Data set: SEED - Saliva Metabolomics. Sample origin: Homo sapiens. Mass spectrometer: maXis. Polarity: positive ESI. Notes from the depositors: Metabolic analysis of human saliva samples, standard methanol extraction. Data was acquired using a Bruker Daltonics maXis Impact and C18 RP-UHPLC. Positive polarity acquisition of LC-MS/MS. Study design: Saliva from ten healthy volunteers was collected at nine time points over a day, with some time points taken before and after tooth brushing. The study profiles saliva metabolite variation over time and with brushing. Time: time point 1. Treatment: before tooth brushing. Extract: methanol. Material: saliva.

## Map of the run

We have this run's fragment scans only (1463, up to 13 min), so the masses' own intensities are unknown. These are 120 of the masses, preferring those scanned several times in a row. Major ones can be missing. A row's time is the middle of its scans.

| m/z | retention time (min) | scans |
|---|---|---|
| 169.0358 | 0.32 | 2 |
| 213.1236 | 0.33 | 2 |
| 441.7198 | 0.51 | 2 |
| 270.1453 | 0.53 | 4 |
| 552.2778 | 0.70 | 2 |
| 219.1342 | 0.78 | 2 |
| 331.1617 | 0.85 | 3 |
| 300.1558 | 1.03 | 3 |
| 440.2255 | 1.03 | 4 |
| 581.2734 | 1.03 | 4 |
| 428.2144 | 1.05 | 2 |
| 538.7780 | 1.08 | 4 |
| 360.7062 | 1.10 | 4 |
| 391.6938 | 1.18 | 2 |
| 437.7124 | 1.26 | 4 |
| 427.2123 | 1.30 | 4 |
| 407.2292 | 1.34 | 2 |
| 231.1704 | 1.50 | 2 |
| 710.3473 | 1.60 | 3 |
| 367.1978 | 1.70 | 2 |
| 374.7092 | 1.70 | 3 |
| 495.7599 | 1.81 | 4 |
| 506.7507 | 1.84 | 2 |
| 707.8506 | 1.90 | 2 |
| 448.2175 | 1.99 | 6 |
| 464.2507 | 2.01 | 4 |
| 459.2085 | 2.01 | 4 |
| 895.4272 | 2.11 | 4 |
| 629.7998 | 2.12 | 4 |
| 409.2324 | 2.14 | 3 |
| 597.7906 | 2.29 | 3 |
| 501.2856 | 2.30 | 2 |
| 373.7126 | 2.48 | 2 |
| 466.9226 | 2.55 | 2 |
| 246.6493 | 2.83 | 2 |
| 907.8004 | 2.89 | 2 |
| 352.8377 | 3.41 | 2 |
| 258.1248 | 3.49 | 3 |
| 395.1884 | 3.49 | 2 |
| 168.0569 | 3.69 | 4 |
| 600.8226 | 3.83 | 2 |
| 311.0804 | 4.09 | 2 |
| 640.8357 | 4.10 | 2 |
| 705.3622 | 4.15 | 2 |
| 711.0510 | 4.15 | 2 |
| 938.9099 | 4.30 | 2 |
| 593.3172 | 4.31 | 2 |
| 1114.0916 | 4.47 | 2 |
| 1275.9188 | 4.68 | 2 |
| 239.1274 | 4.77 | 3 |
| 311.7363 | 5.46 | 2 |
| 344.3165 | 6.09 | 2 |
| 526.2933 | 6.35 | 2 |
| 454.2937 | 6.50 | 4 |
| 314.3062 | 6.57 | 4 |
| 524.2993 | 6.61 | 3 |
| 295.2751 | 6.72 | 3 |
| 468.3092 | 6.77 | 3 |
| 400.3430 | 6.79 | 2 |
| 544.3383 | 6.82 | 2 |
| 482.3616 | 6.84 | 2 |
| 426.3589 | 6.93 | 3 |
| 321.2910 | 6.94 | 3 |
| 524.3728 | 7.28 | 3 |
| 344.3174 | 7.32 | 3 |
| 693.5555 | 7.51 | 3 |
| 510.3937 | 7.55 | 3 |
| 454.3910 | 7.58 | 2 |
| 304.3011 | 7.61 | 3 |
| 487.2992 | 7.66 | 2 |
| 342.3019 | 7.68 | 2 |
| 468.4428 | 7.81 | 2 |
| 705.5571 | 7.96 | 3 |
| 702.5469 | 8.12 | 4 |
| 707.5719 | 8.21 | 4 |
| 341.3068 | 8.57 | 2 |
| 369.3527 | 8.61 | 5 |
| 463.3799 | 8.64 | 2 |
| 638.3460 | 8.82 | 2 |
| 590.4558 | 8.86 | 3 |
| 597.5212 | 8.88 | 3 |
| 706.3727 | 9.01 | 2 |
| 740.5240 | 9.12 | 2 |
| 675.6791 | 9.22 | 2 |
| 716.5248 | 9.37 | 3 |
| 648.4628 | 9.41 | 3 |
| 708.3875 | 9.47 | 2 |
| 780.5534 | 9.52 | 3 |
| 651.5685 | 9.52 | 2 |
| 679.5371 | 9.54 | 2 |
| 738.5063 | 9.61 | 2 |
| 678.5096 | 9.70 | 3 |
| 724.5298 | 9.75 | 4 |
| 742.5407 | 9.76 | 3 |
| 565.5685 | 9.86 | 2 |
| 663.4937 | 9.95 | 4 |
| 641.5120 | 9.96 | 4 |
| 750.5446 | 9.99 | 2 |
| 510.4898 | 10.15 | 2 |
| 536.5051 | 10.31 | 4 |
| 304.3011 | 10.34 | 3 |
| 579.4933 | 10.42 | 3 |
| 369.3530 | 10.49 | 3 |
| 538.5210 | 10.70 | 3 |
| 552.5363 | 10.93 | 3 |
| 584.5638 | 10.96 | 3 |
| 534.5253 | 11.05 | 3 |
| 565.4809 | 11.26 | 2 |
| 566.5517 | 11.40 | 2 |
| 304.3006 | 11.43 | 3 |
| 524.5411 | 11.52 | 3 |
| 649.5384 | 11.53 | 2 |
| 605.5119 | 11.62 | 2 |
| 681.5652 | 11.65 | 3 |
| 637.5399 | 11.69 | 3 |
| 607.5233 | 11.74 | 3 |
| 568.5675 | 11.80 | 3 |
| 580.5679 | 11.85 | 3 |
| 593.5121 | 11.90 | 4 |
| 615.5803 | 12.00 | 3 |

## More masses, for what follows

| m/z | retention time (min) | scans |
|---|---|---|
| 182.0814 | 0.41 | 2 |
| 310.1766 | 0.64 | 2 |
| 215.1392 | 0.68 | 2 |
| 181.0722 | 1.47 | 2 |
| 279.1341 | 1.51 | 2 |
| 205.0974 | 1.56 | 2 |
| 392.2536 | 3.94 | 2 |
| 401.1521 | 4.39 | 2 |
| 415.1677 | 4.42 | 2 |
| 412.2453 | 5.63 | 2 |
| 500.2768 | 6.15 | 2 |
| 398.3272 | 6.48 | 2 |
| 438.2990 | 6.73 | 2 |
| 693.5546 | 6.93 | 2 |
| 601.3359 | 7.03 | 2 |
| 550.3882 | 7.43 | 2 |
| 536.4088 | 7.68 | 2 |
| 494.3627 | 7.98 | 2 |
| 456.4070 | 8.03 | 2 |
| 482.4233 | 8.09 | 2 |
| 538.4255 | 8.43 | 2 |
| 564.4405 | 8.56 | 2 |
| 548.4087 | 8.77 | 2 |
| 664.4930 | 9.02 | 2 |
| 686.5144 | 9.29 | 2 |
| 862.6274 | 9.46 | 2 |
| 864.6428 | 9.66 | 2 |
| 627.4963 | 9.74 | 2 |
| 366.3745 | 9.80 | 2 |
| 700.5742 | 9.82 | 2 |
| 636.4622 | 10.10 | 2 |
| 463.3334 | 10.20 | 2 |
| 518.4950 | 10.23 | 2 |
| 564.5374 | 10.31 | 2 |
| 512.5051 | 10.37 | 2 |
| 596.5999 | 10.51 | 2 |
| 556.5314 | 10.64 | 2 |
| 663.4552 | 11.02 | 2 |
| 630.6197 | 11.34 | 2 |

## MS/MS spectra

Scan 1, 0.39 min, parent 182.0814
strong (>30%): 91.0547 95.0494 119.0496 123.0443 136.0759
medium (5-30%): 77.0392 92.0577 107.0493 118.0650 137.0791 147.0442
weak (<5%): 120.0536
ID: Putatively Tyrosine (C9H11NO3, [M+H]+): NC(Cc1ccc(O)cc1)C(=O)O.
Peaks:
147.0442 = C9H7O2+ loss of H2O + NH3
136.0759 = C8H10NO+ tyrosine immonium
123.0443 = C7H7O2+ loss of C2H5NO
119.0496 = C8H7O+ loss of CH5NO2
118.0650 = C8H8N+ loss of CH2O2 + H2O
107.0493 = C7H7O+ hydroxybenzyl
95.0494 = C6H7O+ loss of C3H5NO2
91.0547 = C7H7+ benzyl/tropylium
77.0392 = C6H5+ phenyl

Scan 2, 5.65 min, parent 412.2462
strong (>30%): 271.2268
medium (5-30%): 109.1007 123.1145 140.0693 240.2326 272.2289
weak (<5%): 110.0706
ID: Fragments are those of a lysophosphatidylethanolamine. Mass fits LPE 13:0, C18H38NO7P, as [M+H]+. The spectrum gives chain length, not branching or attachment site.
Peaks:
271.2268 = C16H31O3+
240.2326 = C15H30NO+
109.1007 = C8H13+

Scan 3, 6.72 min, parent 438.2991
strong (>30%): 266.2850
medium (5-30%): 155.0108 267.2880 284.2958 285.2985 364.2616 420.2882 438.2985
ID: C21H44NO6P, seen as [M+H]+: LPE O-16:1. The chain is known only by its carbons and double bonds.
Peaks:
438.2985 = C21H45NO6P+ (precursor)
420.2882 = C21H43NO5P+ loss of H2O
364.2616 = C18H39NO4P+ loss of C3H6O2
284.2958 = C18H38NO+
266.2850 = C18H36N+
155.0108 = C3H8O5P+

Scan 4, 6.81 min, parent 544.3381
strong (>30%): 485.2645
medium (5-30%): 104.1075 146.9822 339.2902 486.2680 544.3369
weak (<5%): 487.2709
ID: [M+Na]+ of C26H52NO7P. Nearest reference: LPC 18:1; the fit is partial. The chain is known only by its carbons and double bonds.
Peaks:
544.3369 = C26H52NNaO7P+ (precursor)
485.2645 = C23H43NaO7P+ loss of C3H9N
339.2902 = C21H39O3+
146.9822 = C2H5NaO4P+
104.1075 = C5H14NO+

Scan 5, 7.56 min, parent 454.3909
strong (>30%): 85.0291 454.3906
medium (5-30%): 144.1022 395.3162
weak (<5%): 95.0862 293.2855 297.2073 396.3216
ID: Level 3: CAR 20:1 | C27H51NO4 | [M+H]+.
Peaks:
454.3906 = C27H52NO4+ (precursor)
395.3162 = C24H43O4+ loss of C3H9N
297.2073 = C17H29O4+
293.2855 = C20H37O+
144.1022 = C7H14NO2+
95.0862 = C7H11+
85.0291 = C4H5O2+

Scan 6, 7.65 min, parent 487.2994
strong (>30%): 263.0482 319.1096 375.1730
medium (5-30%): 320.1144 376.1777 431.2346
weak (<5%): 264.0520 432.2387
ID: Tentatively CC(C)(C)c1cc2c(c(C(C)(C)C)c1)OP(=O)(O)Oc1c(cc(C(C)(C)C)cc1C(C)(C)C)C2 (C29H43O4P, [M+H]+). Class: Organic phosphoric acids and derivatives.
Possible structures for C29H43O4P [M+H]+ (probability):
0.53 CC(C)(C)c1cc2c(c(C(C)(C)C)c1)OP(=O)(O)Oc1c(cc(C(C)(C)C)cc1C(C)(C)C)C2
0.04 CC(C)(C)c1ccc2c(C(C)(C)C)c1Cc1c(C(C)(C)C)ccc(c1C(C)(C)C)OP(=O)(O)O2
0.04 COP1(=O)Oc2c(cc(C(C)(C)C)cc2C(C)(C)C)-c2cc(C(C)(C)C)cc(C(C)(C)C)c2O1
0.04 CC(C)(C)c1cc2c(c(C(C)(C)C)c1)Cc1c(cc(C(C)(C)C)cc1C(C)(C)C)OP(=O)(O)O2
0.35 other
Peaks:
431.2346 = C25H36O4P+ loss of C4H8
375.1730 = C21H28O4P+
319.1096 = C17H20O4P+
263.0482 = C13H12O4P+

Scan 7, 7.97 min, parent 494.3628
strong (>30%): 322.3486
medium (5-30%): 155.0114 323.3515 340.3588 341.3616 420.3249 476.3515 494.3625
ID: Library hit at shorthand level: LPE O-20:1 | C25H52NO6P | [M+H]+. Double-bond position and branching are not determined.
Peaks:
494.3625 = C25H53NO6P+ (precursor)
476.3515 = C25H51NO5P+ loss of H2O
420.3249 = C22H47NO4P+ loss of C3H6O2
340.3588 = C22H46NO+
322.3486 = C22H44N+
155.0114 = C3H8O5P+

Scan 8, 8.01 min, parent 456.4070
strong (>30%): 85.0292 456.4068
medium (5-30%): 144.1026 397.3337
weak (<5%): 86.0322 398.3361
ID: [M+H]+ of CAR 20:0, C27H53NO4 (rule-based lipid annotation).
Peaks:
456.4068 = C27H54NO4+ (precursor)
397.3337 = C24H45O4+ loss of C3H9N
144.1026 = C7H14NO2+
85.0292 = C4H5O2+

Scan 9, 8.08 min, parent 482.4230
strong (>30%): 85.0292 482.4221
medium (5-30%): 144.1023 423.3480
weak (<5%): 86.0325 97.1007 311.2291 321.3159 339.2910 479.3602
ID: Level 3: CAR 22:1 | C29H55NO4 | [M+H]+.
Peaks:
482.4221 = C29H56NO4+ (precursor)
423.3480 = C26H47O4+ loss of C3H9N
339.2910 = C21H39O3+
321.3159 = C22H41O+
144.1023 = C7H14NO2+
97.1007 = C7H13+
85.0292 = C4H5O2+

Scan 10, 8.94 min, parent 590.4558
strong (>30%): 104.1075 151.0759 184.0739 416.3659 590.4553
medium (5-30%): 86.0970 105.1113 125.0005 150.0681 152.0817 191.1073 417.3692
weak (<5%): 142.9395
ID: A weak lead: LPC O-24:2, C32H64NO6P, [M+H]+.
Peaks:
590.4553 = C32H65NO6P+ (precursor)
191.1073 = C12H15O2+
184.0739 = C5H15NO4P+
151.0759 = C9H11O2+
125.0005 = C2H6O4P+
104.1075 = C5H14NO+
86.0970 = C5H12N+

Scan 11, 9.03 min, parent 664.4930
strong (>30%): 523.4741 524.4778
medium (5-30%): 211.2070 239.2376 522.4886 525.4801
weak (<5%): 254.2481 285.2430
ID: phosphatidylethanolamine; PE 30:0; C35H70NO8P; [M+H]+.
Peaks:
523.4741 = C33H63O4+
522.4886 = C33H64NO3+
285.2430 = C17H33O3+
254.2481 = C16H32NO+
239.2376 = C16H31O+
211.2070 = C14H27O+

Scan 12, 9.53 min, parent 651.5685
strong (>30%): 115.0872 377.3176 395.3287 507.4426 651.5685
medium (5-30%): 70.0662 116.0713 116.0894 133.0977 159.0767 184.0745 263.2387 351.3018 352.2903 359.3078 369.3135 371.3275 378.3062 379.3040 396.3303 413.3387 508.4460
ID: Tentatively CCCCCCCCC=CCCCCCCCC(=O)OC(CCCCCCCC)CCCCCCC(=O)NC(CCCN)C(=O)O or a related isomer (C39H74N2O5, [M+H]+).
Possible structures for C39H74N2O5 [M+H]+ (probability):
0.12 CCCCCCCCC=CCCCCCCCC(=O)OC(CCCCCCCC)CCCCCCC(=O)NC(CCCN)C(=O)O
0.07 CCCCCCCCC=CC(CCCCCCC(=O)NC(CCCN)C(=O)O)OC(=O)CCCCCCCCCCCCCCC
0.81 other
Peaks:
651.5685 = C39H75N2O5+ (precursor)
507.4426 = C32H59O4+
413.3387 = C23H45N2O4+
395.3287 = C23H43N2O3+
377.3176 = C23H41N2O2+
371.3275 = C21H43N2O3+
369.3135 = C21H41N2O3+
351.3018 = C21H39N2O2+
263.2387 = C18H31O+
159.0767 = C6H11N2O3+
133.0977 = C5H13N2O2+
116.0713 = C5H10NO2+
115.0872 = C5H11N2O+
70.0662 = C4H8N+

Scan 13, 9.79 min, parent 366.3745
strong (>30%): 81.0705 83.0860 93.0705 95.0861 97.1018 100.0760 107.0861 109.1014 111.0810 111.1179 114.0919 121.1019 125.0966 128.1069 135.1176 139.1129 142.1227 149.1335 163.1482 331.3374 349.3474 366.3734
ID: A weak lead: FA 24:1 amide, C24H47NO, [M+H]+.
Peaks:
366.3734 = C24H48NO+ (precursor)
349.3474 = C24H45O+ loss of NH3
331.3374 = C24H43+ loss of H2O + NH3
163.1482 = C12H19+
149.1335 = C11H17+
142.1227 = C8H16NO+
139.1129 = C9H15O+
135.1176 = C10H15+
128.1069 = C7H14NO+
125.0966 = C8H13O+
121.1019 = C9H13+
114.0919 = C6H12NO+
111.1179 = C8H15+
111.0810 = C7H11O+
109.1014 = C8H13+
107.0861 = C8H11+
100.0760 = C5H10NO+
97.1018 = C7H13+
95.0861 = C7H11+
93.0705 = C7H9+
83.0860 = C6H11+
81.0705 = C6H9+

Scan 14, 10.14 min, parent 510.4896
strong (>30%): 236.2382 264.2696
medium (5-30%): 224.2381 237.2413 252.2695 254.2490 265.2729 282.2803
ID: [M+H]+ of Cer 32:1;O2, C32H63NO3 (rule-based lipid annotation). Sum composition; the individual chains are not resolved.
Peaks:
282.2803 = C18H36NO+
264.2696 = C18H34N+
254.2490 = C16H32NO+
252.2695 = C17H34N+
236.2382 = C16H30N+
224.2381 = C15H30N+

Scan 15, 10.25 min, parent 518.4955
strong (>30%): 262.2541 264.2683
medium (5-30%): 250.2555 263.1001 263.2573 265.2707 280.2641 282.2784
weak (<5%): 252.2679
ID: [M+H-H2O]+ of Cer 34:2;O2, C34H65NO3 (rule-based lipid annotation).
Peaks:
280.2641 = C18H34NO+
264.2683 = C18H34N+
262.2541 = C18H32N+

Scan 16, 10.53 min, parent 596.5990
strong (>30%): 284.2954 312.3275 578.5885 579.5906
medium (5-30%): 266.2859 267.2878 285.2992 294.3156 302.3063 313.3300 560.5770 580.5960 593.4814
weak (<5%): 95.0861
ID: Level 3: C38H77NO3 | [M+H]+ | Cer 38:0;O2 or isomer.
Peaks:
578.5885 = C38H76NO2+ loss of H2O
560.5770 = C38H74NO+ loss of 2 H2O
312.3275 = C20H42NO+
302.3063 = C18H40NO2+
294.3156 = C20H40N+
284.2954 = C18H38NO+
266.2859 = C18H36N+
95.0861 = C7H11+

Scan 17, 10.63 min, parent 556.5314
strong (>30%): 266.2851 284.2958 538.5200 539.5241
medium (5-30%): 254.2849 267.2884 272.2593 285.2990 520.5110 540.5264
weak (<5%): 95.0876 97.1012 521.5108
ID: Likely the lipid Cer 34:0;O3 (C34H69NO4, [M+H]+).
Peaks:
538.5200 = C34H68NO3+ loss of H2O
520.5110 = C34H66NO2+ loss of 2 H2O
284.2958 = C18H38NO+
272.2593 = C16H34NO2+
266.2851 = C18H36N+
254.2849 = C17H36N+
97.1012 = C7H13+

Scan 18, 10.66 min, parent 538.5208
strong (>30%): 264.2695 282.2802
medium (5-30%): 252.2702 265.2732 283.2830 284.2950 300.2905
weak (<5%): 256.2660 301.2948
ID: Cer 18:1;O2/16:0, C34H67NO3, [M+H]+; ceramide by its class-specific fragments.
Peaks:
300.2905 = C18H38NO2+
284.2950 = C18H38NO+
282.2802 = C18H36NO+
264.2695 = C18H34N+
252.2702 = C17H34N+

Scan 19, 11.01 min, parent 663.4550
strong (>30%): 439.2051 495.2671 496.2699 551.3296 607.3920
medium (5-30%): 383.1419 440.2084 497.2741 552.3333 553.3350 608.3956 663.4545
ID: C42H63O4P, seen as [M+H]+. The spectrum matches Tris(2,4-di-tert-butylphenyl)phosphate, CC(C)(C)c1ccc(OP(=O)(Oc2ccc(C(C)(C)C)cc2C(C)(C)C)Oc2ccc(C(C)(C)C)cc2C(C)(C)C)c(C(C)(C)C)c1 (MSI level 2).
Peaks:
663.4545 = C42H64O4P+ (precursor)
607.3920 = C38H56O4P+ loss of C4H8
551.3296 = C34H48O4P+
495.2671 = C30H40O4P+
439.2051 = C26H32O4P+
383.1419 = C22H24O4P+

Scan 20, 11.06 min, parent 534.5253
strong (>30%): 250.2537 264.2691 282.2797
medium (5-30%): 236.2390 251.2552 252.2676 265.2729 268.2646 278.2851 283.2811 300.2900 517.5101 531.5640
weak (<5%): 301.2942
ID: [M+H-H2O]+ of Cer 35:1;O2, C35H69NO3 (rule-based lipid annotation). Only the total of carbons and double bonds is known.
Peaks:
300.2900 = C18H38NO2+
282.2797 = C18H36NO+
278.2851 = C19H36N+
268.2646 = C17H34NO+
264.2691 = C18H34N+
250.2537 = C17H32N+
236.2390 = C16H30N+

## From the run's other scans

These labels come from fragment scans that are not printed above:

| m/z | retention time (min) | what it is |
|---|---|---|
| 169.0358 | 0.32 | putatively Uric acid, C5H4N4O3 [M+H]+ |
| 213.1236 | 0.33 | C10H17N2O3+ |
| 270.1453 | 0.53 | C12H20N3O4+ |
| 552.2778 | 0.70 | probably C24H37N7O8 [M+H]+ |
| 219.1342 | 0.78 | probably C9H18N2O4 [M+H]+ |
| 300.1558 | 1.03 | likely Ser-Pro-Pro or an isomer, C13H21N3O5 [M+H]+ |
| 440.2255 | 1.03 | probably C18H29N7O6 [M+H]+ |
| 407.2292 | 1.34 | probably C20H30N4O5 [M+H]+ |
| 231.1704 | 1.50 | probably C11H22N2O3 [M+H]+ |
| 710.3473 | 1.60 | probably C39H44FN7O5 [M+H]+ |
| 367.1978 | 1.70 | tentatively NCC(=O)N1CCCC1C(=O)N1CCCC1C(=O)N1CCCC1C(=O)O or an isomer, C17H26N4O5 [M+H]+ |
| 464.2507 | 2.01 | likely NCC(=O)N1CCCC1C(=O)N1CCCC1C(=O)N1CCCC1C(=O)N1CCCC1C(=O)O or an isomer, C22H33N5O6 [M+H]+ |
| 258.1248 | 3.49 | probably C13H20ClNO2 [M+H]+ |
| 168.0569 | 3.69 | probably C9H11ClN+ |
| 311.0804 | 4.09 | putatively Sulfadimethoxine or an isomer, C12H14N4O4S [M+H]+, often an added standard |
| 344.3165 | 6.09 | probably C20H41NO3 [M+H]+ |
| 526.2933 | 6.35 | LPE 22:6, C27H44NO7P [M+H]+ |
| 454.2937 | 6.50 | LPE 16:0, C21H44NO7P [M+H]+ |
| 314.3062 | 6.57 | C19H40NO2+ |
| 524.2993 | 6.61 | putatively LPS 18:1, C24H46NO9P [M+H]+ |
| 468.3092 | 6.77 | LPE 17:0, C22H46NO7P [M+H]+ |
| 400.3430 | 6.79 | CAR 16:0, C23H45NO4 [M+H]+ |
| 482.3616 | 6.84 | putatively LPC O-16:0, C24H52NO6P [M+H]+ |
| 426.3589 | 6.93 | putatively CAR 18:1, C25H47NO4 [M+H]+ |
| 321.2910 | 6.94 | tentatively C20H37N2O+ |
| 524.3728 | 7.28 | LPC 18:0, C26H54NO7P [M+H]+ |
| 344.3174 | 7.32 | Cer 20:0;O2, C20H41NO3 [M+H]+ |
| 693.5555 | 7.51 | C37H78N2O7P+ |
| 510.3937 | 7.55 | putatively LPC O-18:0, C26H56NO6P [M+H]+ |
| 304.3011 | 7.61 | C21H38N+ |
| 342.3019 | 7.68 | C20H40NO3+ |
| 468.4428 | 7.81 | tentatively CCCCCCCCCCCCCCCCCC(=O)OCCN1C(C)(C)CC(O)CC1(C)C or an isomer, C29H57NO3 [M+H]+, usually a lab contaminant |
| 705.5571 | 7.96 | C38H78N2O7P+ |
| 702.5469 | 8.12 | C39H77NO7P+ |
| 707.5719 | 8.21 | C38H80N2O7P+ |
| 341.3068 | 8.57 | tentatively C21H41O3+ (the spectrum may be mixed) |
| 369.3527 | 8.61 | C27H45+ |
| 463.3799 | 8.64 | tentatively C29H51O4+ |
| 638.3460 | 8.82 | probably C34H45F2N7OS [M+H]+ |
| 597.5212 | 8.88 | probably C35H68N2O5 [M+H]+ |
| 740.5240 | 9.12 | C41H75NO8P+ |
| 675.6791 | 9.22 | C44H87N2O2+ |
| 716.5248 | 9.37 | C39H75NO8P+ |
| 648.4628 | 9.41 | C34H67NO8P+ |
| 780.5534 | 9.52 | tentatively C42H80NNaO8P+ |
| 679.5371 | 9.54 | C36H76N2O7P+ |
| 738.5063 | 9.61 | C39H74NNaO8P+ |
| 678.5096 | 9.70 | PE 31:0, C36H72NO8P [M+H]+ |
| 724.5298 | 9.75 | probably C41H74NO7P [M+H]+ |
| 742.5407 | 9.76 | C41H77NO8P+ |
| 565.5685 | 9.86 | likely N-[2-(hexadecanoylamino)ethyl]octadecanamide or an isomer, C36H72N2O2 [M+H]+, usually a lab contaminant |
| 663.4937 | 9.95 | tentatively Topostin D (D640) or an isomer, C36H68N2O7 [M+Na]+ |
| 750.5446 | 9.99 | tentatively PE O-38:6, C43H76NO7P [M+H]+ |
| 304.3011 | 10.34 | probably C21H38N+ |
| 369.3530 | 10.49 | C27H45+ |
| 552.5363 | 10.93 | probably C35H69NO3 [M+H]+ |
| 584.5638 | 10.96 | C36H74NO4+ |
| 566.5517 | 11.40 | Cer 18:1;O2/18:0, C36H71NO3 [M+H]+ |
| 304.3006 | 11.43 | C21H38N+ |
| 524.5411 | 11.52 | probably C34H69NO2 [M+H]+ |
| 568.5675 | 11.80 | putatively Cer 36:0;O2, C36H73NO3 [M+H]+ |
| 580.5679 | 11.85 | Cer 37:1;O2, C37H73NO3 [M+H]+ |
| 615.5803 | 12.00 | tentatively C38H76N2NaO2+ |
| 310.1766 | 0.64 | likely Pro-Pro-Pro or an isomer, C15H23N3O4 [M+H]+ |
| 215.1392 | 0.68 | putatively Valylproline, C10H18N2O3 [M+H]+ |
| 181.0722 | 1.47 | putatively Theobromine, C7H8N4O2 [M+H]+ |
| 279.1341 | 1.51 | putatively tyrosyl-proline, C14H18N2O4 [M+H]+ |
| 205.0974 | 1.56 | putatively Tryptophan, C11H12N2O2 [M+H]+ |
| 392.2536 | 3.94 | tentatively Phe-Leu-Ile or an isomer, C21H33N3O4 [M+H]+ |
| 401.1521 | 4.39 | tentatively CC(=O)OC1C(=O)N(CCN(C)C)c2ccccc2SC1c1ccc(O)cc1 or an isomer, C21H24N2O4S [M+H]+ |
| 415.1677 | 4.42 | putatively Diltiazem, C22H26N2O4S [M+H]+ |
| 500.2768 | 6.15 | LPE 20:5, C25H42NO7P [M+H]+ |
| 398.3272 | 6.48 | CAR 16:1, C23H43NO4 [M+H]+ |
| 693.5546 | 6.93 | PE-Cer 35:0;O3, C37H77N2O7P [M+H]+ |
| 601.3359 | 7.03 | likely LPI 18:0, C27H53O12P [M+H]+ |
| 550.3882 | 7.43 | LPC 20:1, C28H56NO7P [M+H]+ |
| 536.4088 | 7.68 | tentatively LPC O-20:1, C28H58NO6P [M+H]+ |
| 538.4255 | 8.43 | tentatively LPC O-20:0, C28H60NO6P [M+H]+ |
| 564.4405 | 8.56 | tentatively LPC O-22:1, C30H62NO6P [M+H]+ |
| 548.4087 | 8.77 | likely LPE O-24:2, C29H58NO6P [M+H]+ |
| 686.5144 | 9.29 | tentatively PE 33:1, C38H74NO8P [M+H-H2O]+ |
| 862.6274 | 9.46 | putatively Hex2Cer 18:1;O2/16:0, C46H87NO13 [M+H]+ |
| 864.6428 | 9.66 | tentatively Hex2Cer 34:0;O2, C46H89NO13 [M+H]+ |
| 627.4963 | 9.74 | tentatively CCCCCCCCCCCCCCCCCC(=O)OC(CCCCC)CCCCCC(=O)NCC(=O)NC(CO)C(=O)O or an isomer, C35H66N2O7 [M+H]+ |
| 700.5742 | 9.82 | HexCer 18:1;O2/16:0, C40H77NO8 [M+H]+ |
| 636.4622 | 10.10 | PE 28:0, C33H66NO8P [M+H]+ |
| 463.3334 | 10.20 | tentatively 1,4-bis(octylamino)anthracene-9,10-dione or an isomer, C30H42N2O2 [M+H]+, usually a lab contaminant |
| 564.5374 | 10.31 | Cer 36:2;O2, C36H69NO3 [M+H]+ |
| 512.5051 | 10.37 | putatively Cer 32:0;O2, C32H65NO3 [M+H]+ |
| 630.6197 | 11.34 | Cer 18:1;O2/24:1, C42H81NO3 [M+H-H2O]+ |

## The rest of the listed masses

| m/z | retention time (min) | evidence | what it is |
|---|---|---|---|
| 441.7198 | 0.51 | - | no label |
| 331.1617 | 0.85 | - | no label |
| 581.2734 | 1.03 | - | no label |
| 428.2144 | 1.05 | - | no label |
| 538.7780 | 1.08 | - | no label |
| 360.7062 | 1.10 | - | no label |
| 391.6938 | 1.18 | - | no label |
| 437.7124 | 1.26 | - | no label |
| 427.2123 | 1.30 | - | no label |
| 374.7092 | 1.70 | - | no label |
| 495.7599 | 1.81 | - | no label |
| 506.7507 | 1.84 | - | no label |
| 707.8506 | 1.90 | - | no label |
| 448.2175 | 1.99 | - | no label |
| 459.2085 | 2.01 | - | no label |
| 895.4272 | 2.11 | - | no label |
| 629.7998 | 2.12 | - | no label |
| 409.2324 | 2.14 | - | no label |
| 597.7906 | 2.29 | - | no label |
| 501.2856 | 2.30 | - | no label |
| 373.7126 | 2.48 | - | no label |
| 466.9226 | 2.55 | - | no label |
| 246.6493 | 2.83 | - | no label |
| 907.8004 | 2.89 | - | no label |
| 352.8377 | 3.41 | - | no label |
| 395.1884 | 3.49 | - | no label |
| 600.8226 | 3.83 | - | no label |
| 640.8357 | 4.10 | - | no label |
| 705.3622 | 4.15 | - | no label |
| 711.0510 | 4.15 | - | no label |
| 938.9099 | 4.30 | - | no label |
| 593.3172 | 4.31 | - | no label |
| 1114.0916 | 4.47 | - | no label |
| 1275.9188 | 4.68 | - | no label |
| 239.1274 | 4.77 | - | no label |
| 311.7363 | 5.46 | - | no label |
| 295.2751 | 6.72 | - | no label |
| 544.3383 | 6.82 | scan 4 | tentatively LPC 18:1 or an isomer, C26H52NO7P [M+Na]+ |
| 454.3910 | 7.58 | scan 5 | CAR 20:1, C27H51NO4 [M+H]+ |
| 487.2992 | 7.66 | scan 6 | tentatively CC(C)(C)c1cc2c(c(C(C)(C)C)c1)OP(=O)(O)Oc1c(cc(C(C)(C)C)cc1C(C)(C)C)C2, C29H43O4P [M+H]+, usually a lab contaminant |
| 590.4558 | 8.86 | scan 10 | tentatively LPC O-24:2, C32H64NO6P [M+H]+ |
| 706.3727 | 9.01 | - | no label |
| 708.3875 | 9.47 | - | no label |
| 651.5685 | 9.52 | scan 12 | tentatively CCCCCCCCC=CCCCCCCCC(=O)OC(CCCCCCCC)CCCCCCC(=O)NC(CCCN)C(=O)O or an isomer, C39H74N2O5 [M+H]+ |
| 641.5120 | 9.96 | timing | probably [M+H]+ of the molecule that gives 663.4937 (tentatively Topostin D (D640) or an isomer) |
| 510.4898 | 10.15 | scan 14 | Cer 32:1;O2, C32H63NO3 [M+H]+ |
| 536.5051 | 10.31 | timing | probably [M+H]+ of the molecule that gives 518.4950 (Cer 34:2;O2) |
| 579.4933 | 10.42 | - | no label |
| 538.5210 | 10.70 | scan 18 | Cer 18:1;O2/16:0, C34H67NO3 [M+H]+ |
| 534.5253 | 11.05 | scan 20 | Cer 35:1;O2, C35H69NO3 [M+H-H2O]+ |
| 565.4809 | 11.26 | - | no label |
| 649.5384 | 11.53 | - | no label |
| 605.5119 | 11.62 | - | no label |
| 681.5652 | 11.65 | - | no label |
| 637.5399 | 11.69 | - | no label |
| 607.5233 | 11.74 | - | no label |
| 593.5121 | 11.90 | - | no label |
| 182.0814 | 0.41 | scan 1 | putatively Tyrosine, C9H11NO3 [M+H]+ |
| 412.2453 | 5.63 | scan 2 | LPE 13:0, C18H38NO7P [M+H]+ |
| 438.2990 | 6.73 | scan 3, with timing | putatively LPE O-16:1, C21H44NO6P [M+H]+, though it may just be [M+K]+ of the molecule that gives 400.3430 (CAR 16:0) |
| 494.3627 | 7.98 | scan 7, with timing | putatively LPE O-20:1, C25H52NO6P [M+H]+, though it may just be [M+K]+ of the molecule that gives 456.4070 (CAR 20:0) |
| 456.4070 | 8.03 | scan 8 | CAR 20:0, C27H53NO4 [M+H]+ |
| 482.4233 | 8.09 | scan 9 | CAR 22:1, C29H55NO4 [M+H]+ |
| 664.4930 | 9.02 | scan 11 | PE 30:0, C35H70NO8P [M+H]+ |
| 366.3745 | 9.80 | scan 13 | tentatively FA 24:1 amide, C24H47NO [M+H]+, usually a lab contaminant |
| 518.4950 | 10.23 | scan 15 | Cer 34:2;O2, C34H65NO3 [M+H-H2O]+ |
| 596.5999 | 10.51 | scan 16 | tentatively Cer 38:0;O2 or an isomer, C38H77NO3 [M+H]+ |
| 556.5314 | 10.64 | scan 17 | likely Cer 34:0;O3, C34H69NO4 [M+H]+ |
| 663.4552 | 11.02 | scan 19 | putatively Tris(2,4-di-tert-butylphenyl)phosphate, C42H63O4P [M+H]+, usually a lab contaminant |

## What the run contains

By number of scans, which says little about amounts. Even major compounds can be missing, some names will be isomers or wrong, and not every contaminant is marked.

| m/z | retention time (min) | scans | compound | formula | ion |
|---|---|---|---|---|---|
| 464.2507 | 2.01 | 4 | likely NCC(=O)N1CCCC1C(=O)N1CCCC1C(=O)N1CCCC1C(=O)N1CCCC1C(=O)O or an isomer | C22H33N5O6 | [M+H]+ |
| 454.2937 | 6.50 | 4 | LPE 16:0 | C21H44NO7P | [M+H]+ |
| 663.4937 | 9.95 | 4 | tentatively Topostin D (D640) or an isomer | C36H68N2O7 | [M+Na]+ |
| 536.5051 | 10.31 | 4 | Cer 34:2;O2 | C34H65NO3 | probably [M+H]+ |
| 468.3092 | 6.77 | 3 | LPE 17:0 | C22H46NO7P | [M+H]+ |
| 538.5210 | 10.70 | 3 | Cer 18:1;O2/16:0 | C34H67NO3 | [M+H]+ |
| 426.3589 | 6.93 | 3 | putatively CAR 18:1 | C25H47NO4 | [M+H]+ |
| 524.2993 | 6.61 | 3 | putatively LPS 18:1 | C24H46NO9P | [M+H]+ |
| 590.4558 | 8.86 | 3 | tentatively LPC O-24:2 | C32H64NO6P | [M+H]+ |
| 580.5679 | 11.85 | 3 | Cer 37:1;O2 | C37H73NO3 | [M+H]+ |
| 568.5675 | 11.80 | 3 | putatively Cer 36:0;O2 | C36H73NO3 | [M+H]+ |
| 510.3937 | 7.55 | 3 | putatively LPC O-18:0 | C26H56NO6P | [M+H]+ |
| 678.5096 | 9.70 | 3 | PE 31:0 | C36H72NO8P | [M+H]+ |
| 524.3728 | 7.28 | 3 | LPC 18:0 | C26H54NO7P | [M+H]+ |
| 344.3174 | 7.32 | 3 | Cer 20:0;O2 | C20H41NO3 | [M+H]+ |
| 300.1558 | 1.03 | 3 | likely Ser-Pro-Pro or an isomer | C13H21N3O5 | [M+H]+ |
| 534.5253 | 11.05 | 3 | Cer 35:1;O2 | C35H69NO3 | [M+H-H2O]+ |
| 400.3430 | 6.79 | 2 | CAR 16:0 | C23H45NO4 | [M+H]+ |
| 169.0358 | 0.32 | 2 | putatively Uric acid | C5H4N4O3 | [M+H]+ |
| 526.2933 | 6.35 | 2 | LPE 22:6 | C27H44NO7P | [M+H]+ |
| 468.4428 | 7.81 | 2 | tentatively CCCCCCCCCCCCCCCCCC(=O)OCCN1C(C)(C)CC(O)CC1(C)C or an isomer, usually a lab contaminant | C29H57NO3 | [M+H]+ |
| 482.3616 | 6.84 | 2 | putatively LPC O-16:0 | C24H52NO6P | [M+H]+ |
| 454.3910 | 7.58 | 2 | CAR 20:1 | C27H51NO4 | [M+H]+ |
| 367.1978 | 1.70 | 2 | tentatively NCC(=O)N1CCCC1C(=O)N1CCCC1C(=O)N1CCCC1C(=O)O or an isomer | C17H26N4O5 | [M+H]+ |
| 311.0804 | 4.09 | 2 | putatively Sulfadimethoxine or an isomer, often an added standard | C12H14N4O4S | [M+H]+ |
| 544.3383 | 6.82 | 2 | tentatively LPC 18:1 or an isomer | C26H52NO7P | [M+Na]+ |
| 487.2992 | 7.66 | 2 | tentatively CC(C)(C)c1cc2c(c(C(C)(C)C)c1)OP(=O)(O)Oc1c(cc(C(C)(C)C)cc1C(C)(C)C)C2, usually a lab contaminant | C29H43O4P | [M+H]+ |
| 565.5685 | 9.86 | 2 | likely N-[2-(hexadecanoylamino)ethyl]octadecanamide or an isomer, usually a lab contaminant | C36H72N2O2 | [M+H]+ |
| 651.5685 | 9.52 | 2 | tentatively CCCCCCCCC=CCCCCCCCC(=O)OC(CCCCCCCC)CCCCCCC(=O)NC(CCCN)C(=O)O or an isomer | C39H74N2O5 | [M+H]+ |
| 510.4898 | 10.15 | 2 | Cer 32:1;O2 | C32H63NO3 | [M+H]+ |
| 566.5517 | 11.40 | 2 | Cer 18:1;O2/18:0 | C36H71NO3 | [M+H]+ |
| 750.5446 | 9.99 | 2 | tentatively PE O-38:6 | C43H76NO7P | [M+H]+ |
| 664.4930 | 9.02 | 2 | PE 30:0 | C35H70NO8P | [M+H]+ |
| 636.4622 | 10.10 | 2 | PE 28:0 | C33H66NO8P | [M+H]+ |
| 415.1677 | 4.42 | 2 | putatively Diltiazem | C22H26N2O4S | [M+H]+ |
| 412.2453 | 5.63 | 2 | LPE 13:0 | C18H38NO7P | [M+H]+ |
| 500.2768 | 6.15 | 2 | LPE 20:5 | C25H42NO7P | [M+H]+ |
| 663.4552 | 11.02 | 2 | putatively Tris(2,4-di-tert-butylphenyl)phosphate, usually a lab contaminant | C42H63O4P | [M+H]+ |
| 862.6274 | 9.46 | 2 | putatively Hex2Cer 18:1;O2/16:0 | C46H87NO13 | [M+H]+ |
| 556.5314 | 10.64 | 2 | likely Cer 34:0;O3 | C34H69NO4 | [M+H]+ |
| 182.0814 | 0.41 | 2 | putatively Tyrosine | C9H11NO3 | [M+H]+ |
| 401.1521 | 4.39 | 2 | tentatively CC(=O)OC1C(=O)N(CCN(C)C)c2ccccc2SC1c1ccc(O)cc1 or an isomer | C21H24N2O4S | [M+H]+ |
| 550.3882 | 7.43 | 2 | LPC 20:1 | C28H56NO7P | [M+H]+ |
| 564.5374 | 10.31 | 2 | Cer 36:2;O2 | C36H69NO3 | [M+H]+ |
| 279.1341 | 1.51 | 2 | putatively tyrosyl-proline | C14H18N2O4 | [M+H]+ |
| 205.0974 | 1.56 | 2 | putatively Tryptophan | C11H12N2O2 | [M+H]+ |
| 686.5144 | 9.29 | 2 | tentatively PE 33:1 | C38H74NO8P | [M+H-H2O]+ |
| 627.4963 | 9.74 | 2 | tentatively CCCCCCCCCCCCCCCCCC(=O)OC(CCCCC)CCCCCC(=O)NCC(=O)NC(CO)C(=O)O or an isomer | C35H66N2O7 | [M+H]+ |
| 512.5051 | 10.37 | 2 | putatively Cer 32:0;O2 | C32H65NO3 | [M+H]+ |
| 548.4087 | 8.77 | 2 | likely LPE O-24:2 | C29H58NO6P | [M+H]+ |
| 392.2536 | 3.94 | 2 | tentatively Phe-Leu-Ile or an isomer | C21H33N3O4 | [M+H]+ |
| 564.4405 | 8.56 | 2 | tentatively LPC O-22:1 | C30H62NO6P | [M+H]+ |
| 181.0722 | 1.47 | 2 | putatively Theobromine | C7H8N4O2 | [M+H]+ |
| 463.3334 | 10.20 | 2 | tentatively 1,4-bis(octylamino)anthracene-9,10-dione or an isomer, usually a lab contaminant | C30H42N2O2 | [M+H]+ |
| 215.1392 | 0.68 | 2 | putatively Valylproline | C10H18N2O3 | [M+H]+ |
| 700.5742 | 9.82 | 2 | HexCer 18:1;O2/16:0 | C40H77NO8 | [M+H]+ |
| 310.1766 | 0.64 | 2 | likely Pro-Pro-Pro or an isomer | C15H23N3O4 | [M+H]+ |
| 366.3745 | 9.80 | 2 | tentatively FA 24:1 amide, usually a lab contaminant | C24H47NO | [M+H]+ |
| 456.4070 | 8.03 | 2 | CAR 20:0 | C27H53NO4 | [M+H]+ |
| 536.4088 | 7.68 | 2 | tentatively LPC O-20:1 | C28H58NO6P | [M+H]+ |
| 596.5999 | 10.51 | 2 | tentatively Cer 38:0;O2 or an isomer | C38H77NO3 | [M+H]+ |
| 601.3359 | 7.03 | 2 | likely LPI 18:0 | C27H53O12P | [M+H]+ |
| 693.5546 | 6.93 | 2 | PE-Cer 35:0;O3 | C37H77N2O7P | [M+H]+ |
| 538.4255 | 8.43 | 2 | tentatively LPC O-20:0 | C28H60NO6P | [M+H]+ |
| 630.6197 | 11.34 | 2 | Cer 18:1;O2/24:1 | C42H81NO3 | [M+H-H2O]+ |
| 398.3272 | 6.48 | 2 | CAR 16:1 | C23H43NO4 | [M+H]+ |
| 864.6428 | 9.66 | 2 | tentatively Hex2Cer 34:0;O2 | C46H89NO13 | [M+H]+ |
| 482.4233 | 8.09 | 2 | CAR 22:1 | C29H55NO4 | [M+H]+ |